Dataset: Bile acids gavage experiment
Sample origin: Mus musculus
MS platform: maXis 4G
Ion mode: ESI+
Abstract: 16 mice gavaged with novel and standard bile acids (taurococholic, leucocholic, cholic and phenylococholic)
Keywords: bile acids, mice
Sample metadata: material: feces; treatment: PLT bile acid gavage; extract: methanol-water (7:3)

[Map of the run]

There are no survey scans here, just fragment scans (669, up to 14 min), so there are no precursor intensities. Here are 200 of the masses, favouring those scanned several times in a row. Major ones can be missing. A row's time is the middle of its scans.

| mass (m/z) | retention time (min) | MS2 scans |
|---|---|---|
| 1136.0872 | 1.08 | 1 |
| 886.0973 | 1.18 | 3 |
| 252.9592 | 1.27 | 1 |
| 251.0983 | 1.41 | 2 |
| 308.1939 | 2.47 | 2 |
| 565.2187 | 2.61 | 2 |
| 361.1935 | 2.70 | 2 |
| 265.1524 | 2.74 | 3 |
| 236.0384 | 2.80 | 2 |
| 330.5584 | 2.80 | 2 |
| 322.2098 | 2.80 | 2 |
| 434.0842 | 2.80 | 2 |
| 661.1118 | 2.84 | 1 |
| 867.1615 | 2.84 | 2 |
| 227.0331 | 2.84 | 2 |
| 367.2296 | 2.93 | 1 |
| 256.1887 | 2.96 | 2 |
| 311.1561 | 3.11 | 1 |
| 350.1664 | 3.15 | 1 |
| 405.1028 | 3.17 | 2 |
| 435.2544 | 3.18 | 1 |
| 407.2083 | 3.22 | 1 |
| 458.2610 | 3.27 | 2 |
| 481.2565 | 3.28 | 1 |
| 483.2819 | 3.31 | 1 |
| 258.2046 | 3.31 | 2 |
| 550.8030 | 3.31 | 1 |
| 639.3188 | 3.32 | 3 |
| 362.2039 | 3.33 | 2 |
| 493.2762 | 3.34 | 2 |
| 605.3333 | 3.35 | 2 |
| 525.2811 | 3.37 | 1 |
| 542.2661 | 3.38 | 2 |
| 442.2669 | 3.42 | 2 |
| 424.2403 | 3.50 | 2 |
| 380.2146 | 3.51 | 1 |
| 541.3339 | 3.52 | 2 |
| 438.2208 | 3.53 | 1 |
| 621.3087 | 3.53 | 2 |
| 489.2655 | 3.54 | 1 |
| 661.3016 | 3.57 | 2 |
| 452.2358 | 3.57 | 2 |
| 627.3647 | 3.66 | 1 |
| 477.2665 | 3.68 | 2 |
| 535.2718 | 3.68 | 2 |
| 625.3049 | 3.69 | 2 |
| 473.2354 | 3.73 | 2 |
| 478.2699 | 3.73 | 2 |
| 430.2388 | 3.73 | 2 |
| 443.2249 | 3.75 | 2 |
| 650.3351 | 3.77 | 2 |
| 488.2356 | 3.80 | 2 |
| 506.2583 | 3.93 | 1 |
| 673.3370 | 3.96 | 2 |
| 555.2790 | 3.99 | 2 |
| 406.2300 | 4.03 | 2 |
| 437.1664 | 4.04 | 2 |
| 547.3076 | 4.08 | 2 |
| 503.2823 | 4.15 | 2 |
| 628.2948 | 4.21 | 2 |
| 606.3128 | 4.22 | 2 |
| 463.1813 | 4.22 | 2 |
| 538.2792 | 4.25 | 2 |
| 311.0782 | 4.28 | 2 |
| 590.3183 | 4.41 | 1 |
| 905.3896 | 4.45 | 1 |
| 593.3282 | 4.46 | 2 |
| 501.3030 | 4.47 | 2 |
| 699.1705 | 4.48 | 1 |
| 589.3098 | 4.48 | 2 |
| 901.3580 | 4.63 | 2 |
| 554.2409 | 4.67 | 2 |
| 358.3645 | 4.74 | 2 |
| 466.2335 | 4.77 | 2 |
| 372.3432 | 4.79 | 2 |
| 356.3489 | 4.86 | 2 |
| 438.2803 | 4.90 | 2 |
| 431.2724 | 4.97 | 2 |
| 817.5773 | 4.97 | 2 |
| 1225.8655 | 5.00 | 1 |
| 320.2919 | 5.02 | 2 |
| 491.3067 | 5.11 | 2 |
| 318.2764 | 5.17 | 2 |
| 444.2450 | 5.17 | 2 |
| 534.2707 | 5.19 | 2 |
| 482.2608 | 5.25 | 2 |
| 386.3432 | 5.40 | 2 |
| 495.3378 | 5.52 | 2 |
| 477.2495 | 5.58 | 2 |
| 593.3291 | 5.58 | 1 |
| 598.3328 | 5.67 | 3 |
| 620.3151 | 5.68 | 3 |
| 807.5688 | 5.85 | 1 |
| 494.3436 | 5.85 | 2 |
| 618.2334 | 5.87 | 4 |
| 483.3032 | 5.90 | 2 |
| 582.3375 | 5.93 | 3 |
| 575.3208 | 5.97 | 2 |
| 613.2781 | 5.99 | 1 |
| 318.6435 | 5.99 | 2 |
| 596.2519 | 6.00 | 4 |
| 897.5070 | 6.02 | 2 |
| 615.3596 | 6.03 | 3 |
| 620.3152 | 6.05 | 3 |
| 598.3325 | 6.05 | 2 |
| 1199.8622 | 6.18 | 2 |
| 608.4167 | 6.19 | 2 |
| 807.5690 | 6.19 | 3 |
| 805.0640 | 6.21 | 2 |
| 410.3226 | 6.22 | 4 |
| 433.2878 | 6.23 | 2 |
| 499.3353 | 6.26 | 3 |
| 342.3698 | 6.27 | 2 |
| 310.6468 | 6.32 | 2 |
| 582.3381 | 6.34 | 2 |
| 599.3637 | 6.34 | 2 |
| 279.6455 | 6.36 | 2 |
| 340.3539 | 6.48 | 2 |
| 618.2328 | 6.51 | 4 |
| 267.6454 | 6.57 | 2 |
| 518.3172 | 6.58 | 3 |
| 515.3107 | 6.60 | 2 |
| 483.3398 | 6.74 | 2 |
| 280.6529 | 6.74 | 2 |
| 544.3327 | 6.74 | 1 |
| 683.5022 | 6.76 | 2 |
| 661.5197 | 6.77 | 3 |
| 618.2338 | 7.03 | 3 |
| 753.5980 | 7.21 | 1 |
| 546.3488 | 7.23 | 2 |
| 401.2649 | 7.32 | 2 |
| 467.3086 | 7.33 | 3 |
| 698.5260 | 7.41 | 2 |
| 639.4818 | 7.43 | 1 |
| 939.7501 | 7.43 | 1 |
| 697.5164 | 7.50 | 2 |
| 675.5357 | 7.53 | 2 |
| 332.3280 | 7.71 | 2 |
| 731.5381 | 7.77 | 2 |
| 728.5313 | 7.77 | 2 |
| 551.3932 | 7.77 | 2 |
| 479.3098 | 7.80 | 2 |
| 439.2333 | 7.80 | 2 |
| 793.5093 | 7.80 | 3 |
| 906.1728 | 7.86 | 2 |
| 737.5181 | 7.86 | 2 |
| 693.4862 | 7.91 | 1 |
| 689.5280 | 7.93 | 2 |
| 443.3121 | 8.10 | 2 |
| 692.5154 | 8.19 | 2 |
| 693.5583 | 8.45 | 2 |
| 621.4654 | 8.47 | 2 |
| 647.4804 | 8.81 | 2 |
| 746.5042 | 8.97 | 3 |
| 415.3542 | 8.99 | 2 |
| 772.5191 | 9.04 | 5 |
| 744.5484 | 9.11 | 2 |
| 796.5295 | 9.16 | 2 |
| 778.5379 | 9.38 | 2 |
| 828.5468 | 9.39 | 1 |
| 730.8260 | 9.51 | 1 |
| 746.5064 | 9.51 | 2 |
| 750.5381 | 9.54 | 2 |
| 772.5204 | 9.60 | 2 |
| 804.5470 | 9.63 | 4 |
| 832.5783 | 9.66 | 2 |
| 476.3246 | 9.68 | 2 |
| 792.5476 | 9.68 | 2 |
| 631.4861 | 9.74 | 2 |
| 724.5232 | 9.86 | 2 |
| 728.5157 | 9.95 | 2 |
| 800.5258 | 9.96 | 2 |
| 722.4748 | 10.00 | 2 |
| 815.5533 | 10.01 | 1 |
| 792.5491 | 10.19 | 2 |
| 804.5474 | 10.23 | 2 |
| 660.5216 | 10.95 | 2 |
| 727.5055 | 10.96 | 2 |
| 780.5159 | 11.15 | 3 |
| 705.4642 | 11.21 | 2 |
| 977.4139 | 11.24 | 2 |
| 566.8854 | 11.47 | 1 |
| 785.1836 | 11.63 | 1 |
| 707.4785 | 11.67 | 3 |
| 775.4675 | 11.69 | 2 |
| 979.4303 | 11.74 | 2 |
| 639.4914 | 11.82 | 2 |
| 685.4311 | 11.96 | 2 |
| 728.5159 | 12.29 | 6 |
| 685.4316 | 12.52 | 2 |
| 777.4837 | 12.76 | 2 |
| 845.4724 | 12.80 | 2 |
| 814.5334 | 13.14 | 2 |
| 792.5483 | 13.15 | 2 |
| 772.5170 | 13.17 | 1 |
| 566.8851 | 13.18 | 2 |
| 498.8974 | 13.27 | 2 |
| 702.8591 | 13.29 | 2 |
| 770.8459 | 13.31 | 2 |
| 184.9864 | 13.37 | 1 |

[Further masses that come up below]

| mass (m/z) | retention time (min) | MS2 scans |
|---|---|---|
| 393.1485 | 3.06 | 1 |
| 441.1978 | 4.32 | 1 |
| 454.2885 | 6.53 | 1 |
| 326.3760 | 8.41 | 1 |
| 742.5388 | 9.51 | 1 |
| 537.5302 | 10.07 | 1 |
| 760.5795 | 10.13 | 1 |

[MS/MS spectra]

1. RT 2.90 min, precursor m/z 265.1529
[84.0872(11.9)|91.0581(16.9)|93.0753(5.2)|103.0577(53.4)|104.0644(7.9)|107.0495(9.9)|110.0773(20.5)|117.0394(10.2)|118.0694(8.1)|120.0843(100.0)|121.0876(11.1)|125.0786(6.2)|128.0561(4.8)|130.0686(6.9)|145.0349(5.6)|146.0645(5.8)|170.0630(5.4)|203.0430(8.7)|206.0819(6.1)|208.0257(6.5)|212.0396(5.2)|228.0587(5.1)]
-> C14H21N2O3+; most likely C14H20N2O3 as [M+H]+. No structure assigned. Some main peaks are unassigned, so the spectrum may be mixed.

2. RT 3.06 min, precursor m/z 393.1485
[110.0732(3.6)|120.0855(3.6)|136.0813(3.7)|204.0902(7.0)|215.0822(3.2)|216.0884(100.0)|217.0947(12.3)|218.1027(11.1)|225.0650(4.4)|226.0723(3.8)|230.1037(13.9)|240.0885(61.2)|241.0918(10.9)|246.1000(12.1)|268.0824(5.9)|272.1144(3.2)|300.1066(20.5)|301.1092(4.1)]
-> [M+H]+ of C16H20N6O6; best candidate, uncertain: COC(=O)NC(C(=O)OC)C(O)Cc1c(C)nc2n(C)c3nc[nH]c3c(=O)n12. Confidence 0.63.
Peaks:
  246.1000: C11H12N5O2+ (loss of C5H9NO4)
  300.1066: C11H16N4O6+•
Ranked candidates for C16H20N6O6 [M+H]+:
  COC(=O)NC(C(=O)OC)C(O)Cc1c(C)nc2n(C)c3nc[nH]c3c(=O)n12, p=63%
  COC(=O)NC(CC(O)c1c(C)nc2n(C)c3nc[nH]c3c(=O)n12)C(=O)OC (in silico), p=3%
  none of these, p=34%

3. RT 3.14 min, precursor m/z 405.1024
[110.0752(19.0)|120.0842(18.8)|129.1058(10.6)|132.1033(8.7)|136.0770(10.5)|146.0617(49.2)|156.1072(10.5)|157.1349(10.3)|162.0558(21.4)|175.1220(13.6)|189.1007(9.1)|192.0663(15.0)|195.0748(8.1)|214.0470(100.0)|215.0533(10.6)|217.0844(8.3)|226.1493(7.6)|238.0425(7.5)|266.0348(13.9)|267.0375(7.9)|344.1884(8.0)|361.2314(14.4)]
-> [2M+Na]+ of C10H9NO3, probably (2-oxo-2,3-dihydro-1H-indol-3-yl)acetic acid, O=C(O)CC1C(O)=Nc2ccccc21. Another ion of the same compound would help confirm this. Confidence 0.72.
Peaks:
  136.0770: C8H10NO+
  162.0558: C9H8NO2+
  192.0663: C10H10NO3+
  214.0470: C10H9NNaO3+ (loss of C10H9NO3)
  267.0375: C12H8N2NaO4+ (loss of C8H10O2)

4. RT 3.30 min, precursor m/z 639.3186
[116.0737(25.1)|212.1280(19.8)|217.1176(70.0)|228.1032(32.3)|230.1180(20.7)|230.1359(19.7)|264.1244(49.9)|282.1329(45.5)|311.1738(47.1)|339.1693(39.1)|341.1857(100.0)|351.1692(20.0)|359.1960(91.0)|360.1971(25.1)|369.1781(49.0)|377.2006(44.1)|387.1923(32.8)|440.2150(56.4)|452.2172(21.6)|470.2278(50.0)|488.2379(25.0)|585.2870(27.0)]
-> C30H47N4O11+; most likely C30H46N4O11 as [M+H]+. No structure assigned. Confidence 0.91.
Peaks:
  212.1280: C11H18NO3+
  217.1176: C9H17N2O4+
  228.1032: C14H14NO2+
  230.1180: C14H16NO2+
  264.1244: C14H18NO4+
  282.1329: C14H20NO5+
  341.1857: C20H25N2O3+
  359.1960: C20H27N2O4+
  387.1923: C21H27N2O5+
  440.2150: C18H34NO11+ (loss of C12H13N3)
  488.2379: C25H34N3O7+ (loss of C5H13NO4)
  585.2870: C27H43N3O11+•
Ranked candidates for C30H46N4O11 [M+H]+:
  CC(C)CC(NC(=O)C(Cc1ccccc1)NCC(=O)C(O)C(O)C(O)CO)C(=O)NC(C(=O)N1CCCC1C(=O)O)C(C)O (in silico), p=15%
  none of these, p=85%

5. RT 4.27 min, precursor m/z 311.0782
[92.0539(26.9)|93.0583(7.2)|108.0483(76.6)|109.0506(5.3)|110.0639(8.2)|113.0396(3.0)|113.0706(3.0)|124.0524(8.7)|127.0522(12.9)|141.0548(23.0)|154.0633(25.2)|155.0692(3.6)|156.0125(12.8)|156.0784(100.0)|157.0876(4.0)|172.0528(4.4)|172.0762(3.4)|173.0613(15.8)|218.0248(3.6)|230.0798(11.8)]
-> C12H14N4O4S, [M+H]+: Sulfadimethoxine or an isomer (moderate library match). COc1cc(NS(=O)(=O)c2ccc(N)cc2)nc(OC)n1 Ambiguous: Sulfadoxine (COc1ncnc(NS(=O)(=O)c2ccc(N)cc2)c1OC) fits too.
Peaks:
  92.0539: C3H10NS+
  108.0483: C3H10NOS+
  141.0548: C7H9O3+ (loss of C5H6N4OS)
  154.0633: C8H10O3+•
  156.0125: C6H6NO2S+ (loss of C6H9N3O2)
  218.0248: C6H8N3O4S+ (loss of C6H7N)
  230.0798: C11H10N4O2+•

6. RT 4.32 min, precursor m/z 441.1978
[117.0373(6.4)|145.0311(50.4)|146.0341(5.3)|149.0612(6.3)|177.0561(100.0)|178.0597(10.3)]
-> [M+H]+ of C24H28N2O6, probably Diferuloyl putrescine, COc1cc(C=CC(=O)NCCCCNC(=O)C=Cc2ccc(O)c(OC)c2)ccc1O. Confidence 0.77. Likely class: Cinnamic acids and derivatives. A better scan would help confirm this.
Peaks:
  177.0561: C10H9O3+ feruloyl acylium
Ranked candidates for C24H28N2O6 [M+H]+:
  Diferuloyl putrescine, COc1cc(C=CC(=O)NCCCCNC(=O)C=Cc2ccc(O)c(OC)c2)ccc1O, p=77%
  none of these, p=23%

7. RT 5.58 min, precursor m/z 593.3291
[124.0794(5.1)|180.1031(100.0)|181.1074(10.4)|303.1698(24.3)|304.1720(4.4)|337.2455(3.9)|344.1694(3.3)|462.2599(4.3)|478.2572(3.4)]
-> [M+H]+ of C33H44N4O6; best candidate, uncertain: Urobilinogen, CCC1=C(C)C(Cc2[nH]c(Cc3[nH]c(CC4NC(=O)C(C)=C4CC)c(C)c3CCC(=O)O)c(CCC(=O)O)c2C)NC1=O. Confidence 0.63.
Peaks:
  180.1031: C10H14NO2+
  303.1698: C17H23N2O3+
  462.2599: C24H36N3O6+ (loss of C9H9N)
Ranked candidates for C33H44N4O6 [M+H]+:
  Urobilinogen, CCC1=C(C)C(Cc2[nH]c(Cc3[nH]c(CC4NC(=O)C(C)=C4CC)c(C)c3CCC(=O)O)c(CCC(=O)O)c2C)NC1=O, p=63%
  CCC1=C(C)C(Cc2[nH]c(Cc3[nH]c(CC4NC(=O)C(CC)=C4C)c(C)c3CCC(=O)O)c(CCC(=O)O)c2C)NC1=O, p=6%
  none of these, p=31%

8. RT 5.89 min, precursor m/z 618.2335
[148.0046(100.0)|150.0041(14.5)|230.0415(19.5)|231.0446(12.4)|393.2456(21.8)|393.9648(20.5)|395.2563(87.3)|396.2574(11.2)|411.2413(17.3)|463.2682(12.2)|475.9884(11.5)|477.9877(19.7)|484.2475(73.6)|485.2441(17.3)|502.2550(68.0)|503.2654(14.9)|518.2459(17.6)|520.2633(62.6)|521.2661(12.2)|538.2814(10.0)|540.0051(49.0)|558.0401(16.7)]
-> C26H45NNaO10S2+; most likely C26H45NO10S2 as [M+Na]+. No structure assigned. Confidence 0.92. Likely class: Steroids and steroid derivatives.
Peaks:
  148.0046: C2H7NNaO3S+
  485.2441: C21H41O10S+ (loss of C5H4NNaS)
  538.2814: C26H45NNaO7S+ (loss of SO3)
Ranked candidates for C26H45NO10S2 [M+Na]+:
  CC(CCC(=O)NCCS(=O)(=O)O)C1C(O)CC2C3C(O)CC4CC(OS(=O)(=O)O)CCC4(C)C3CCC21C (in silico), p=9%
  3-Sulfocholyltaurine, CC(CCC(=O)NCCS(=O)(=O)O)C1CCC2C3C(O)CC4CC(OS(=O)(=O)O)CCC4(C)C3CC(O)C12C, p=7%
  CC(CCC(=O)NCCS(=O)(=O)O)C1CCC2C3C(OS(=O)(=O)O)CC4CC(O)CCC4(C)C3CC(O)C12C, p=5%
  none of these, p=79%

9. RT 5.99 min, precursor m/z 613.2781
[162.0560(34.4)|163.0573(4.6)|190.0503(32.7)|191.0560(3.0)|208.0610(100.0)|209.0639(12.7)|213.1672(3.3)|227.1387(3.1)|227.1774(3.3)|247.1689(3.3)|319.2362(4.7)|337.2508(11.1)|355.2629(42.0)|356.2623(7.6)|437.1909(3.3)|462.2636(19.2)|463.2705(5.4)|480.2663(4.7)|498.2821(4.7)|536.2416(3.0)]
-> [M+NH4]+ of C26H45NO10S2; a weak lead is 3-Sulfocholyltaurine, CC(CCC(=O)NCCS(=O)(=O)O)C1CCC2C3C(O)CC4CC(OS(=O)(=O)O)CCC4(C)C3CC(O)C12C or something close to it. A better scan would help confirm this. Confidence 0.52.
Peaks:
  162.0560: C9H8NO2+
  190.0503: C10H8NO3+
  208.0610: C10H10NO4+
  355.2629: C24H35O2+
  356.2623: C20H38NO2S+
  463.2705: C23H43O7S+ (loss of C3H6N2O3S)
Ranked candidates for C26H45NO10S2 [M+NH4]+:
  3-Sulfocholyltaurine, CC(CCC(=O)NCCS(=O)(=O)O)C1CCC2C3C(O)CC4CC(OS(=O)(=O)O)CCC4(C)C3CC(O)C12C, p=22%
  CC(CCC(=O)NCCS(=O)(=O)O)C1CCC2C3C(OS(=O)(=O)O)CC4CC(O)CCC4(C)C3CC(O)C12C, p=11%
  none of these, p=67%

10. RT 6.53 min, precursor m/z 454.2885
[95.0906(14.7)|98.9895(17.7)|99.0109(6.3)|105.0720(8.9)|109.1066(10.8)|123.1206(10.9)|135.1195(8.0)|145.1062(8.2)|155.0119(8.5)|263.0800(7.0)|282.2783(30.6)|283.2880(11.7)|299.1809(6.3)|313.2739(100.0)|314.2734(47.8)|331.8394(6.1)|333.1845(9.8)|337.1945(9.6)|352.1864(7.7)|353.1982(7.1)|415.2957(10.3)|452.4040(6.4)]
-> lysophosphatidylethanolamine; LPE 16:0; C21H44NO7P; [M+H]+.
Peaks:
  282.2783: C18H36NO+ (loss of C3H9O6P)
  313.2739: C19H37O3+ (loss of C2H8NO4P)
  337.1945: C19H30O3P+
  352.1864: C15H31NO6P+ (loss of C6H14O)

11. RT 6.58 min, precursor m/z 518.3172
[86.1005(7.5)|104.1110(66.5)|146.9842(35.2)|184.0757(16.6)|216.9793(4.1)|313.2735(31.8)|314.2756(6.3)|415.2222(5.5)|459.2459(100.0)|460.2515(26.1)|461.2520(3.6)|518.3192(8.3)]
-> [M+Na]+ of LPC 16:0, C24H50NO7P. Confidence 0.96.
Peaks:
  146.9842: C4H4O4P+
  184.0757: C12H10NO+
  313.2735: C19H37O3+
  415.2222: C19H37NaO6P+ (loss of C5H13NO)
  459.2459: C21H41NaO7P+ (loss of C3H9N)
  518.3192: C24H50NNaO7P+ (precursor)

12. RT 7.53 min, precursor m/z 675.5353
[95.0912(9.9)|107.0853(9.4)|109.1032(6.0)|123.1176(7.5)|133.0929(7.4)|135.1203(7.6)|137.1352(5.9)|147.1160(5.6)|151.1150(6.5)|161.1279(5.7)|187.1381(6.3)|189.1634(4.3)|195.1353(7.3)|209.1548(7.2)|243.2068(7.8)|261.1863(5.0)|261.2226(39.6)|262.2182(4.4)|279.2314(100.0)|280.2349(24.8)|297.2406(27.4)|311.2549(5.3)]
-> A weak lead: SM 32:1;O2, C37H75N2O6P, [M+H]+. A better scan would help confirm this. Confidence 0.50.
Peaks:
  107.0853: C8H11+
  123.1176: C9H15+
  147.1160: C11H15+
  161.1279: C7H17N2O2+
  189.1634: C14H21+
  209.1548: C13H21O2+
  243.2068: C13H27N2O2+
  261.1863: C17H25O2+
  261.2226: C18H29O+
  262.2182: C17H28NO+
  279.2314: C18H31O2+
  297.2406: C18H33O3+

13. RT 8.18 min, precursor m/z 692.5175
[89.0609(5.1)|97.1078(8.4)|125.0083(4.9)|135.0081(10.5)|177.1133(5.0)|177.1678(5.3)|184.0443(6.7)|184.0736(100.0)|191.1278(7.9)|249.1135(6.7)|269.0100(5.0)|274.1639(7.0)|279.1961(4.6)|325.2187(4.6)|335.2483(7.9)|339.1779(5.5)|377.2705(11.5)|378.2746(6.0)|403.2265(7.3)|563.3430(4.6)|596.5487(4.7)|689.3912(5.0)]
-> Lipid: PC 29:0 (C37H74NO8P, [M+H]+).
Peaks:
  184.0736: C5H15NO4P+
  191.1278: C9H19O4+
  249.1135: C14H17O4+
  274.1639: C13H24NO5+
  279.1961: C17H27O3+
  325.2187: C22H29O2+
  377.2705: C23H37O4+
  378.2746: C19H41NO4P+

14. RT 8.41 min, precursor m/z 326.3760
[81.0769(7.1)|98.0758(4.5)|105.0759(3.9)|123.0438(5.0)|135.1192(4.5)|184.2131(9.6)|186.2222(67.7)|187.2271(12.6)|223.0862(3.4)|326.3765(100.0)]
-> [M]+ of C22H48N; probably Didecyl-dimethylammonium, CCCCCCCCCC[N+](C)(C)CCCCCCCCCC or a near isomer. A better scan would help confirm this. Confidence 0.80.
Peaks:
  186.2222: C12H28N+ (loss of C10H20)
  326.3765: C22H48N+ (precursor)
Ranked candidates for C22H48N [M]+:
  Didecyl-dimethylammonium, CCCCCCCCCC[N+](C)(C)CCCCCCCCCC, p=27%
  none of these, p=73%

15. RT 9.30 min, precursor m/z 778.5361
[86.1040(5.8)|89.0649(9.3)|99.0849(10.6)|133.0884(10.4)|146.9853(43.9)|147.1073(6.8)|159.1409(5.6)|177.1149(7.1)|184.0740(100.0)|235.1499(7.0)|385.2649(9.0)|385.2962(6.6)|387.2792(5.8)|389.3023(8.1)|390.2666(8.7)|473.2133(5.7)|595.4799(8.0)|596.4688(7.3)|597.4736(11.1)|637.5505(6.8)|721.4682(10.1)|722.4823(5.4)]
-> Probably PC 36:6, C44H76NO8P, as [M+H]+. Confidence 0.75.
Peaks:
  146.9853: C4H4O4P+
  184.0740: C5H15NO4P+
  235.1499: C18H19+
  385.2962: C22H41O5+
  390.2666: C23H36NO4+
  721.4682: C40H68NO8P+•
  722.4823: C40H69NO8P+ (loss of C4H8)

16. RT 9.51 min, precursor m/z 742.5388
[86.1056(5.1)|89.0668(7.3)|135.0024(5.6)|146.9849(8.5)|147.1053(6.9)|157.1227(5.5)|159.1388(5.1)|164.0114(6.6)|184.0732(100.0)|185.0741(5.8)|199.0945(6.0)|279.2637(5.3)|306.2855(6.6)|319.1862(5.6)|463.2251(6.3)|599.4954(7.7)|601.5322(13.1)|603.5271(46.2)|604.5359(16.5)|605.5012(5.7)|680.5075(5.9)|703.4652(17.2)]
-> A weak lead: PE 36:3, C41H76NO8P, [M+H]+. A better scan would help confirm this. Confidence 0.61.
Peaks:
  146.9849: C4H4O4P+
  157.1227: C9H17O2+
  159.1388: C9H19O2+
  164.0114: C4H7NO4P+
  184.0732: C5H15NO4P+
  601.5322: C36H74O4P+ (loss of C5H3NO4)

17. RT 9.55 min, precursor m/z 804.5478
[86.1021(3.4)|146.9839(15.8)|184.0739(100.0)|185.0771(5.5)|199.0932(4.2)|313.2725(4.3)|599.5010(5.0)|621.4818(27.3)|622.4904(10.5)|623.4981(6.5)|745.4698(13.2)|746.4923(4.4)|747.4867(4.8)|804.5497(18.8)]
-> [M+H]+ of PC 38:7, C46H78NO8P. Confidence 0.91.
Peaks:
  146.9839: C4H4O4P+
  184.0739: C5H15NO4P+
  313.2725: C19H37O3+
  599.5010: C39H67O4+
  804.5497: C46H79NO8P+ (precursor)

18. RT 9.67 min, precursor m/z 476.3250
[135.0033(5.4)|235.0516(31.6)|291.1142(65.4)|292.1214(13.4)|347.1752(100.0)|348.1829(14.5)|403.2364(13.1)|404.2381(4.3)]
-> [M+NH4]+ of C28H43O3P; best candidate, uncertain: bis(2,4-ditert-butylphenyl) hydrogen phosphite, CC(C)(C)c1ccc(OP(O)Oc2ccc(C(C)(C)C)cc2C(C)(C)C)c(C(C)(C)C)c1. Confidence 0.57.
Peaks:
  235.0516: C12H12O3P+
  291.1142: C16H20O3P+ (loss of C12H27N)
  292.1214: C16H21O3P+•
  347.1752: C20H28O3P+ (loss of C8H19N)
  348.1829: C20H29O3P+•
Ranked candidates for C28H43O3P [M+NH4]+:
  bis(2,4-ditert-butylphenyl) hydrogen phosphite, CC(C)(C)c1ccc(OP(O)Oc2ccc(C(C)(C)C)cc2C(C)(C)C)c(C(C)(C)C)c1, p=57%
  none of these, p=43%

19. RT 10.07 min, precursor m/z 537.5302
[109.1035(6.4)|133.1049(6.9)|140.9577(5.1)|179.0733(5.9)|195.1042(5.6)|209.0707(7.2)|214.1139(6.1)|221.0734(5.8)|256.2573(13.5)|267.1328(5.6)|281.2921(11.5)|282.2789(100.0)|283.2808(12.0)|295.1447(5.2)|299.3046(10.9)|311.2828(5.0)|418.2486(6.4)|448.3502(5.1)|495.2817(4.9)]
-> [M+H]+ of C34H68N2O2; probably N-[2-(hexadecanoylamino)ethyl]hexadecanamide, CCCCCCCCCCCCCCCC(=O)NCCNC(=O)CCCCCCCCCCCCCCC or a near isomer. Confidence 0.70.
Peaks:
  282.2789: C18H36NO+
  299.3046: C18H39N2O+

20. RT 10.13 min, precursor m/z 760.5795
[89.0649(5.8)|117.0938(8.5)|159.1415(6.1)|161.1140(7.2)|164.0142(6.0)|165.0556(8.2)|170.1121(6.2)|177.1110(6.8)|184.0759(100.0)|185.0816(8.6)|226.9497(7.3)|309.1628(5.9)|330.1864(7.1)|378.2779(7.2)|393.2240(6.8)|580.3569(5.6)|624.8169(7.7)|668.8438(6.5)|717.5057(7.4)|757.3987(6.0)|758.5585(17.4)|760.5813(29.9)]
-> Probably PC 34:1, C42H82NO8P, as [M+H]+. Confidence 0.75.
Peaks:
  165.0556: C9H9O3+
  184.0759: C12H10NO+
  760.5813: C42H83NO8P+ (precursor)

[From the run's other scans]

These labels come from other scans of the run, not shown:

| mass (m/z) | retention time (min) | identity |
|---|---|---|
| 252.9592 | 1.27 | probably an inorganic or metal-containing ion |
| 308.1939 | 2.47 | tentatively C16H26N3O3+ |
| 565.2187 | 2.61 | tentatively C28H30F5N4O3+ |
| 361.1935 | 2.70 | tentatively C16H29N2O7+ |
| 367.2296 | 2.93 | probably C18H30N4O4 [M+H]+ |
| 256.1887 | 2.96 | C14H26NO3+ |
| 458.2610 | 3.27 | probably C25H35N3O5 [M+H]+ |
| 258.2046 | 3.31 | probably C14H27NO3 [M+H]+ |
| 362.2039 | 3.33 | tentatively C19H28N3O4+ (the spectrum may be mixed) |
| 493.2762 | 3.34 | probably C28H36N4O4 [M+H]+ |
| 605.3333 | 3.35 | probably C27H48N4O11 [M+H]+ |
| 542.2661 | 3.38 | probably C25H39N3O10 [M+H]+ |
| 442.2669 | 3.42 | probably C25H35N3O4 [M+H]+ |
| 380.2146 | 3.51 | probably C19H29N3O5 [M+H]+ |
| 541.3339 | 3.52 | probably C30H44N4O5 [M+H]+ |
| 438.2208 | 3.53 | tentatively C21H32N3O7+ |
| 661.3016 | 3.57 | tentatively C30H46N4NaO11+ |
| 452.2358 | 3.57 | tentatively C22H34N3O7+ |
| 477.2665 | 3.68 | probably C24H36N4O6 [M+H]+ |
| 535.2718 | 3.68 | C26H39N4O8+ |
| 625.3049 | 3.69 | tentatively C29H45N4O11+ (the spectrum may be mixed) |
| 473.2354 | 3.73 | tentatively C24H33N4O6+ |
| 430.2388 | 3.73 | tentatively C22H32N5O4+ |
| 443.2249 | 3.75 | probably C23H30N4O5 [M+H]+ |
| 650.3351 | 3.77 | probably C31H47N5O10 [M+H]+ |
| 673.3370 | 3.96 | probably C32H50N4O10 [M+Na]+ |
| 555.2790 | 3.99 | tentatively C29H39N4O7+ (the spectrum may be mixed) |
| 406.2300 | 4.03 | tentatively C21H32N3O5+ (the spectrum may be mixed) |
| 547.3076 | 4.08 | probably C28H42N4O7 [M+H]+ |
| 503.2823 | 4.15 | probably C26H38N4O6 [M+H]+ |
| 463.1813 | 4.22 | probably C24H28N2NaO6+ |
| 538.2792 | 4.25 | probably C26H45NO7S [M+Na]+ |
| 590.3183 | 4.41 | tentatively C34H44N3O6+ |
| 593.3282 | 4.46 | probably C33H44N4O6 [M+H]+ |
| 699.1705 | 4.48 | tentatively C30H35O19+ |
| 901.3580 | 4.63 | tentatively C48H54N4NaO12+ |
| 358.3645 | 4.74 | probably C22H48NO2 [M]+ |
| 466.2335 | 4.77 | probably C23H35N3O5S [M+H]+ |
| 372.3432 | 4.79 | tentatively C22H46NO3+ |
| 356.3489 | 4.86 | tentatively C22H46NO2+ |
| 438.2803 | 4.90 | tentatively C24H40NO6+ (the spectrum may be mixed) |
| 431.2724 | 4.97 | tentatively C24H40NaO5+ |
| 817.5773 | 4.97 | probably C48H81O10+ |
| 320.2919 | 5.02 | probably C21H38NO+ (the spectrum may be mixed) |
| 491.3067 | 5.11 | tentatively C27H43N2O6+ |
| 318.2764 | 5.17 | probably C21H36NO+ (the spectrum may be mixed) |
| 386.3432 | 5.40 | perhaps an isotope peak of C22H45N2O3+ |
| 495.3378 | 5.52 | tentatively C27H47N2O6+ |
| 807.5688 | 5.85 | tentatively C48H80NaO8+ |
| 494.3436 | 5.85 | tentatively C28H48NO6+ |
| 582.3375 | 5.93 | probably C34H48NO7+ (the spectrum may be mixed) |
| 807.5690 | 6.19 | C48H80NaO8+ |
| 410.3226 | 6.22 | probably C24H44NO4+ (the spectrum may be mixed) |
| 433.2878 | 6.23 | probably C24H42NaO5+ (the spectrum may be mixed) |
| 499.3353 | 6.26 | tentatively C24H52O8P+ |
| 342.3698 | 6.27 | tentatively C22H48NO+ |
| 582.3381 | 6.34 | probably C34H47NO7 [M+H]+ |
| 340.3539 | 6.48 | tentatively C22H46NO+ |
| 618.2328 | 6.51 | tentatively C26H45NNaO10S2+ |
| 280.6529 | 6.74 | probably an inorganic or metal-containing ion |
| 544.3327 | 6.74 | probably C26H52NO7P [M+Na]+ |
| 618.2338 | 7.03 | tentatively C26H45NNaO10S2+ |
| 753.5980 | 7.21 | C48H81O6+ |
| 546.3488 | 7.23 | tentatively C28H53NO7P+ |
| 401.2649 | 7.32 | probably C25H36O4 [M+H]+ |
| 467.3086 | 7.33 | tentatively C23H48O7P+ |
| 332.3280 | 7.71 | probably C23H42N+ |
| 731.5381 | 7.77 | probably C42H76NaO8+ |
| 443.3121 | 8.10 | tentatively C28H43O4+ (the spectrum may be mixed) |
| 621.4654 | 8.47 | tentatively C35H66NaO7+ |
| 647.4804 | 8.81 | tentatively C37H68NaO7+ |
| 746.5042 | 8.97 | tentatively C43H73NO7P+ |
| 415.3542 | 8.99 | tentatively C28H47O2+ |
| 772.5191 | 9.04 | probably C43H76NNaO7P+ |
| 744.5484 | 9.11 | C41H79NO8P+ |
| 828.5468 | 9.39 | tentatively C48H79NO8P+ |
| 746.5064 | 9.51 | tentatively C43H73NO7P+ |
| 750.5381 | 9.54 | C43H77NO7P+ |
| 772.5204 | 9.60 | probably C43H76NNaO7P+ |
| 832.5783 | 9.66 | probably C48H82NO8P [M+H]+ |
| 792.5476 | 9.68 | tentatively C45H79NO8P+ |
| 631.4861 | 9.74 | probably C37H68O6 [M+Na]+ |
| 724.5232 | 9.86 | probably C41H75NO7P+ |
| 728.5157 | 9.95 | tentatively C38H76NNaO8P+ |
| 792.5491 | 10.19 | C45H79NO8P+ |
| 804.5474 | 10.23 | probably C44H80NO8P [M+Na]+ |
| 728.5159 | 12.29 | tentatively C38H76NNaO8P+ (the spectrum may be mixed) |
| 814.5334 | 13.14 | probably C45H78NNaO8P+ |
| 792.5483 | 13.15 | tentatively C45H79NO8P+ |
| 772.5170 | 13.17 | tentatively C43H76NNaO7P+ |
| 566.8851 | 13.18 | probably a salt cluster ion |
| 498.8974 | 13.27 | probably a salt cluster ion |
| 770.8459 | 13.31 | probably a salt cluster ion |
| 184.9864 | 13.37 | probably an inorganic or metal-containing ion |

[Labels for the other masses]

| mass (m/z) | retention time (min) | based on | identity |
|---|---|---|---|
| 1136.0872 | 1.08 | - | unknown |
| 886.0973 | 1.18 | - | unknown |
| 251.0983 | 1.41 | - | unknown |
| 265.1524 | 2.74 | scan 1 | probably C14H20N2O3 [M+H]+ (the spectrum may be mixed) |
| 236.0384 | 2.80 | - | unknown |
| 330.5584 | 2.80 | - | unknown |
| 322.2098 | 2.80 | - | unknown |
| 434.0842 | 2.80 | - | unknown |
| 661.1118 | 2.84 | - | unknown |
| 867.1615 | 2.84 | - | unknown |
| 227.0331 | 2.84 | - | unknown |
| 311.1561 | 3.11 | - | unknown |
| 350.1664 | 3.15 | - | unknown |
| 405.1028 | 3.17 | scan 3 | likely (2-oxo-2,3-dihydro-1H-indol-3-yl)acetic acid, C10H9NO3 [2M+Na]+ |
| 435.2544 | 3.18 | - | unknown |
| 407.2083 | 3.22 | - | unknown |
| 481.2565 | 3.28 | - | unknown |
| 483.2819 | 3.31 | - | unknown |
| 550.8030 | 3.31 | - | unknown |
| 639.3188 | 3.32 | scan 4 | probably C30H46N4O11 [M+H]+ |
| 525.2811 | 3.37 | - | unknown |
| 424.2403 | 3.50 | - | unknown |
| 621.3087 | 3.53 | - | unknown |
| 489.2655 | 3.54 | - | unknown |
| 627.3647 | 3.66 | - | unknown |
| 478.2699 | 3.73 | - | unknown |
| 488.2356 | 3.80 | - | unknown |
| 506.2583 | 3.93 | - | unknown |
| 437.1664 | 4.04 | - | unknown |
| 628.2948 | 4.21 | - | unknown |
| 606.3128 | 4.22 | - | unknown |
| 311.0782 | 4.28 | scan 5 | tentatively Sulfadimethoxine or an isomer, C12H14N4O4S [M+H]+, often an added standard |
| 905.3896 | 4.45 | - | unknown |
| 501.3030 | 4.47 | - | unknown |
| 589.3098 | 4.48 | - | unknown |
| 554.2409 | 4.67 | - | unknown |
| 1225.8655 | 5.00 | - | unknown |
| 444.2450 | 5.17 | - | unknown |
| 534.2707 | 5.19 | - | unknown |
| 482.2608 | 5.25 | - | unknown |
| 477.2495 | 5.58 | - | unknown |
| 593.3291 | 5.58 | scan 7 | tentatively Urobilinogen, C33H44N4O6 [M+H]+ |
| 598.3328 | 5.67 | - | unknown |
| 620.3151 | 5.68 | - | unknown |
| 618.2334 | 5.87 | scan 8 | probably C26H45NO10S2 [M+Na]+ |
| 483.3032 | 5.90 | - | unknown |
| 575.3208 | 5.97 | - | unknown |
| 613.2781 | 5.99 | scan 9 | tentatively 3-Sulfocholyltaurine or an isomer, C26H45NO10S2 [M+NH4]+ |
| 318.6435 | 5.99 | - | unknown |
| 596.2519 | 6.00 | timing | probably [M+H]+ of the molecule that gives 613.2781 (tentatively 3-Sulfocholyltaurine or an isomer) |
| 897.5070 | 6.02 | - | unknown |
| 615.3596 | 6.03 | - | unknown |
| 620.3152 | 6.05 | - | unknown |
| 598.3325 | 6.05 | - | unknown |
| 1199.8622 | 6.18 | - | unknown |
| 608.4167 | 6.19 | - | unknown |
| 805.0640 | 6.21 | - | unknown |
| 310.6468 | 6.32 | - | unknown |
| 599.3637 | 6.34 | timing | probably [M+NH4]+ of the molecule that gives 582.3381 (C34H47NO7) |
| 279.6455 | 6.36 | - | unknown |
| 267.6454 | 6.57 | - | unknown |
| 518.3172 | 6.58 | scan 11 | LPC 16:0, C24H50NO7P [M+Na]+ |
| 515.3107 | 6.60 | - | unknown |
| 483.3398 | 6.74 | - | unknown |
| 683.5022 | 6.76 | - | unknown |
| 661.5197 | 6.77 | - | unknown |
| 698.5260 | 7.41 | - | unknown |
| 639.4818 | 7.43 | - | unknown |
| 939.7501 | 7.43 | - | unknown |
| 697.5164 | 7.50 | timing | probably [M+Na]+ of the molecule that gives 675.5357 (tentatively SM 32:1;O2) |
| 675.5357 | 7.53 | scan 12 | tentatively SM 32:1;O2, C37H75N2O6P [M+H]+ |
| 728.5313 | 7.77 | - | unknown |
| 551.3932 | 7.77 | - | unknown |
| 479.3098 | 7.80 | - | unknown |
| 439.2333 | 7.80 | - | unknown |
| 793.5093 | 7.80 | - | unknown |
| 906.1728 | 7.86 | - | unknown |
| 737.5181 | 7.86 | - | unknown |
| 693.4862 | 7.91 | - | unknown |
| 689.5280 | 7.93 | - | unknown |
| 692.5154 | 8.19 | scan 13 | PC 29:0, C37H74NO8P [M+H]+ |
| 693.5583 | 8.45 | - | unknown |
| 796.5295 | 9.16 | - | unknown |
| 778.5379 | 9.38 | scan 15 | likely PC 36:6, C44H76NO8P [M+H]+ |
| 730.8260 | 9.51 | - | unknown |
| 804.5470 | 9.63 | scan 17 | PC 38:7, C46H78NO8P [M+H]+ |
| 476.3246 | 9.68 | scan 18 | tentatively bis(2,4-ditert-butylphenyl) hydrogen phosphite, C28H43O3P [M+NH4]+, usually a lab contaminant |
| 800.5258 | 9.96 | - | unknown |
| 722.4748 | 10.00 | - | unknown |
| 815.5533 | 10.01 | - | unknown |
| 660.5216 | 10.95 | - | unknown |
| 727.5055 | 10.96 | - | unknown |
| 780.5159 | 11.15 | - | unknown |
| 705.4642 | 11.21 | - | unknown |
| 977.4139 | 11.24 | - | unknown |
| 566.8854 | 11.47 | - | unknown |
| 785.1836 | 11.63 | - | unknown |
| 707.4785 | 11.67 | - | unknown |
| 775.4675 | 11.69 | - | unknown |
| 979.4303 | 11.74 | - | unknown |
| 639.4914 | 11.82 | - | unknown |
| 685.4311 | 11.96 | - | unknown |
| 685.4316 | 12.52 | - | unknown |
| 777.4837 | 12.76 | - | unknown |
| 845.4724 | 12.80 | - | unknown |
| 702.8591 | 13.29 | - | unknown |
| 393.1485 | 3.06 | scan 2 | tentatively COC(=O)NC(C(=O)OC)C(O)Cc1c(C)nc2n(C)c3nc[nH]c3c(=O)n12, C16H20N6O6 [M+H]+ |
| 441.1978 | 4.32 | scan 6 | likely Diferuloyl putrescine, C24H28N2O6 [M+H]+ |
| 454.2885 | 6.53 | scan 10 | LPE 16:0, C21H44NO7P [M+H]+ |
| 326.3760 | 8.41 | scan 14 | likely Didecyl-dimethylammonium or an isomer, C22H48N [M]+, usually a lab contaminant |
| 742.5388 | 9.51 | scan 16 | tentatively PE 36:3, C41H76NO8P [M+H]+ |
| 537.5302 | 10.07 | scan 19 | likely N-[2-(hexadecanoylamino)ethyl]hexadecanamide or an isomer, C34H68N2O2 [M+H]+, usually a lab contaminant |
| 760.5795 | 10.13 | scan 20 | likely PC 34:1, C42H82NO8P [M+H]+ |

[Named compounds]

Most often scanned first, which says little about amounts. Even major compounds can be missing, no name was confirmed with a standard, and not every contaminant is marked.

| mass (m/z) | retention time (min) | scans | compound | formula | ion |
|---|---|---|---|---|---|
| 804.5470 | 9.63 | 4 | PC 38:7 | C46H78NO8P | [M+H]+ |
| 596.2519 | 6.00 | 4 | tentatively 3-Sulfocholyltaurine or an isomer | C26H45NO10S2 | probably [M+H]+ |
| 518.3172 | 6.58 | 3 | LPC 16:0 | C24H50NO7P | [M+Na]+ |
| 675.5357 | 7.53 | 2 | tentatively SM 32:1;O2 | C37H75N2O6P | [M+H]+ |
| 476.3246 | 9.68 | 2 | tentatively bis(2,4-ditert-butylphenyl) hydrogen phosphite, usually a lab contaminant | C28H43O3P | [M+NH4]+ |
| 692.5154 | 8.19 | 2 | PC 29:0 | C37H74NO8P | [M+H]+ |
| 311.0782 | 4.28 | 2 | tentatively Sulfadimethoxine or an isomer, often an added standard | C12H14N4O4S | [M+H]+ |
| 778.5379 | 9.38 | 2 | likely PC 36:6 | C44H76NO8P | [M+H]+ |
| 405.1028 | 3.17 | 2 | likely (2-oxo-2,3-dihydro-1H-indol-3-yl)acetic acid | C10H9NO3 | [2M+Na]+ |
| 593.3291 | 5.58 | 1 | tentatively Urobilinogen | C33H44N4O6 | [M+H]+ |
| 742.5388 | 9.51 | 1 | tentatively PE 36:3 | C41H76NO8P | [M+H]+ |
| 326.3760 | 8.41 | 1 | likely Didecyl-dimethylammonium or an isomer, usually a lab contaminant | C22H48N | [M]+ |
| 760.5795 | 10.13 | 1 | likely PC 34:1 | C42H82NO8P | [M+H]+ |
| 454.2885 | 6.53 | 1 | LPE 16:0 | C21H44NO7P | [M+H]+ |
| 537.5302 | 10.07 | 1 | likely N-[2-(hexadecanoylamino)ethyl]hexadecanamide or an isomer, usually a lab contaminant | C34H68N2O2 | [M+H]+ |
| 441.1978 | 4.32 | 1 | likely Diferuloyl putrescine | C24H28N2O6 | [M+H]+ |
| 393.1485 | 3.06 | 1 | tentatively COC(=O)NC(C(=O)OC)C(O)Cc1c(C)nc2n(C)c3nc[nH]c3c(=O)n12 | C16H20N6O6 | [M+H]+ |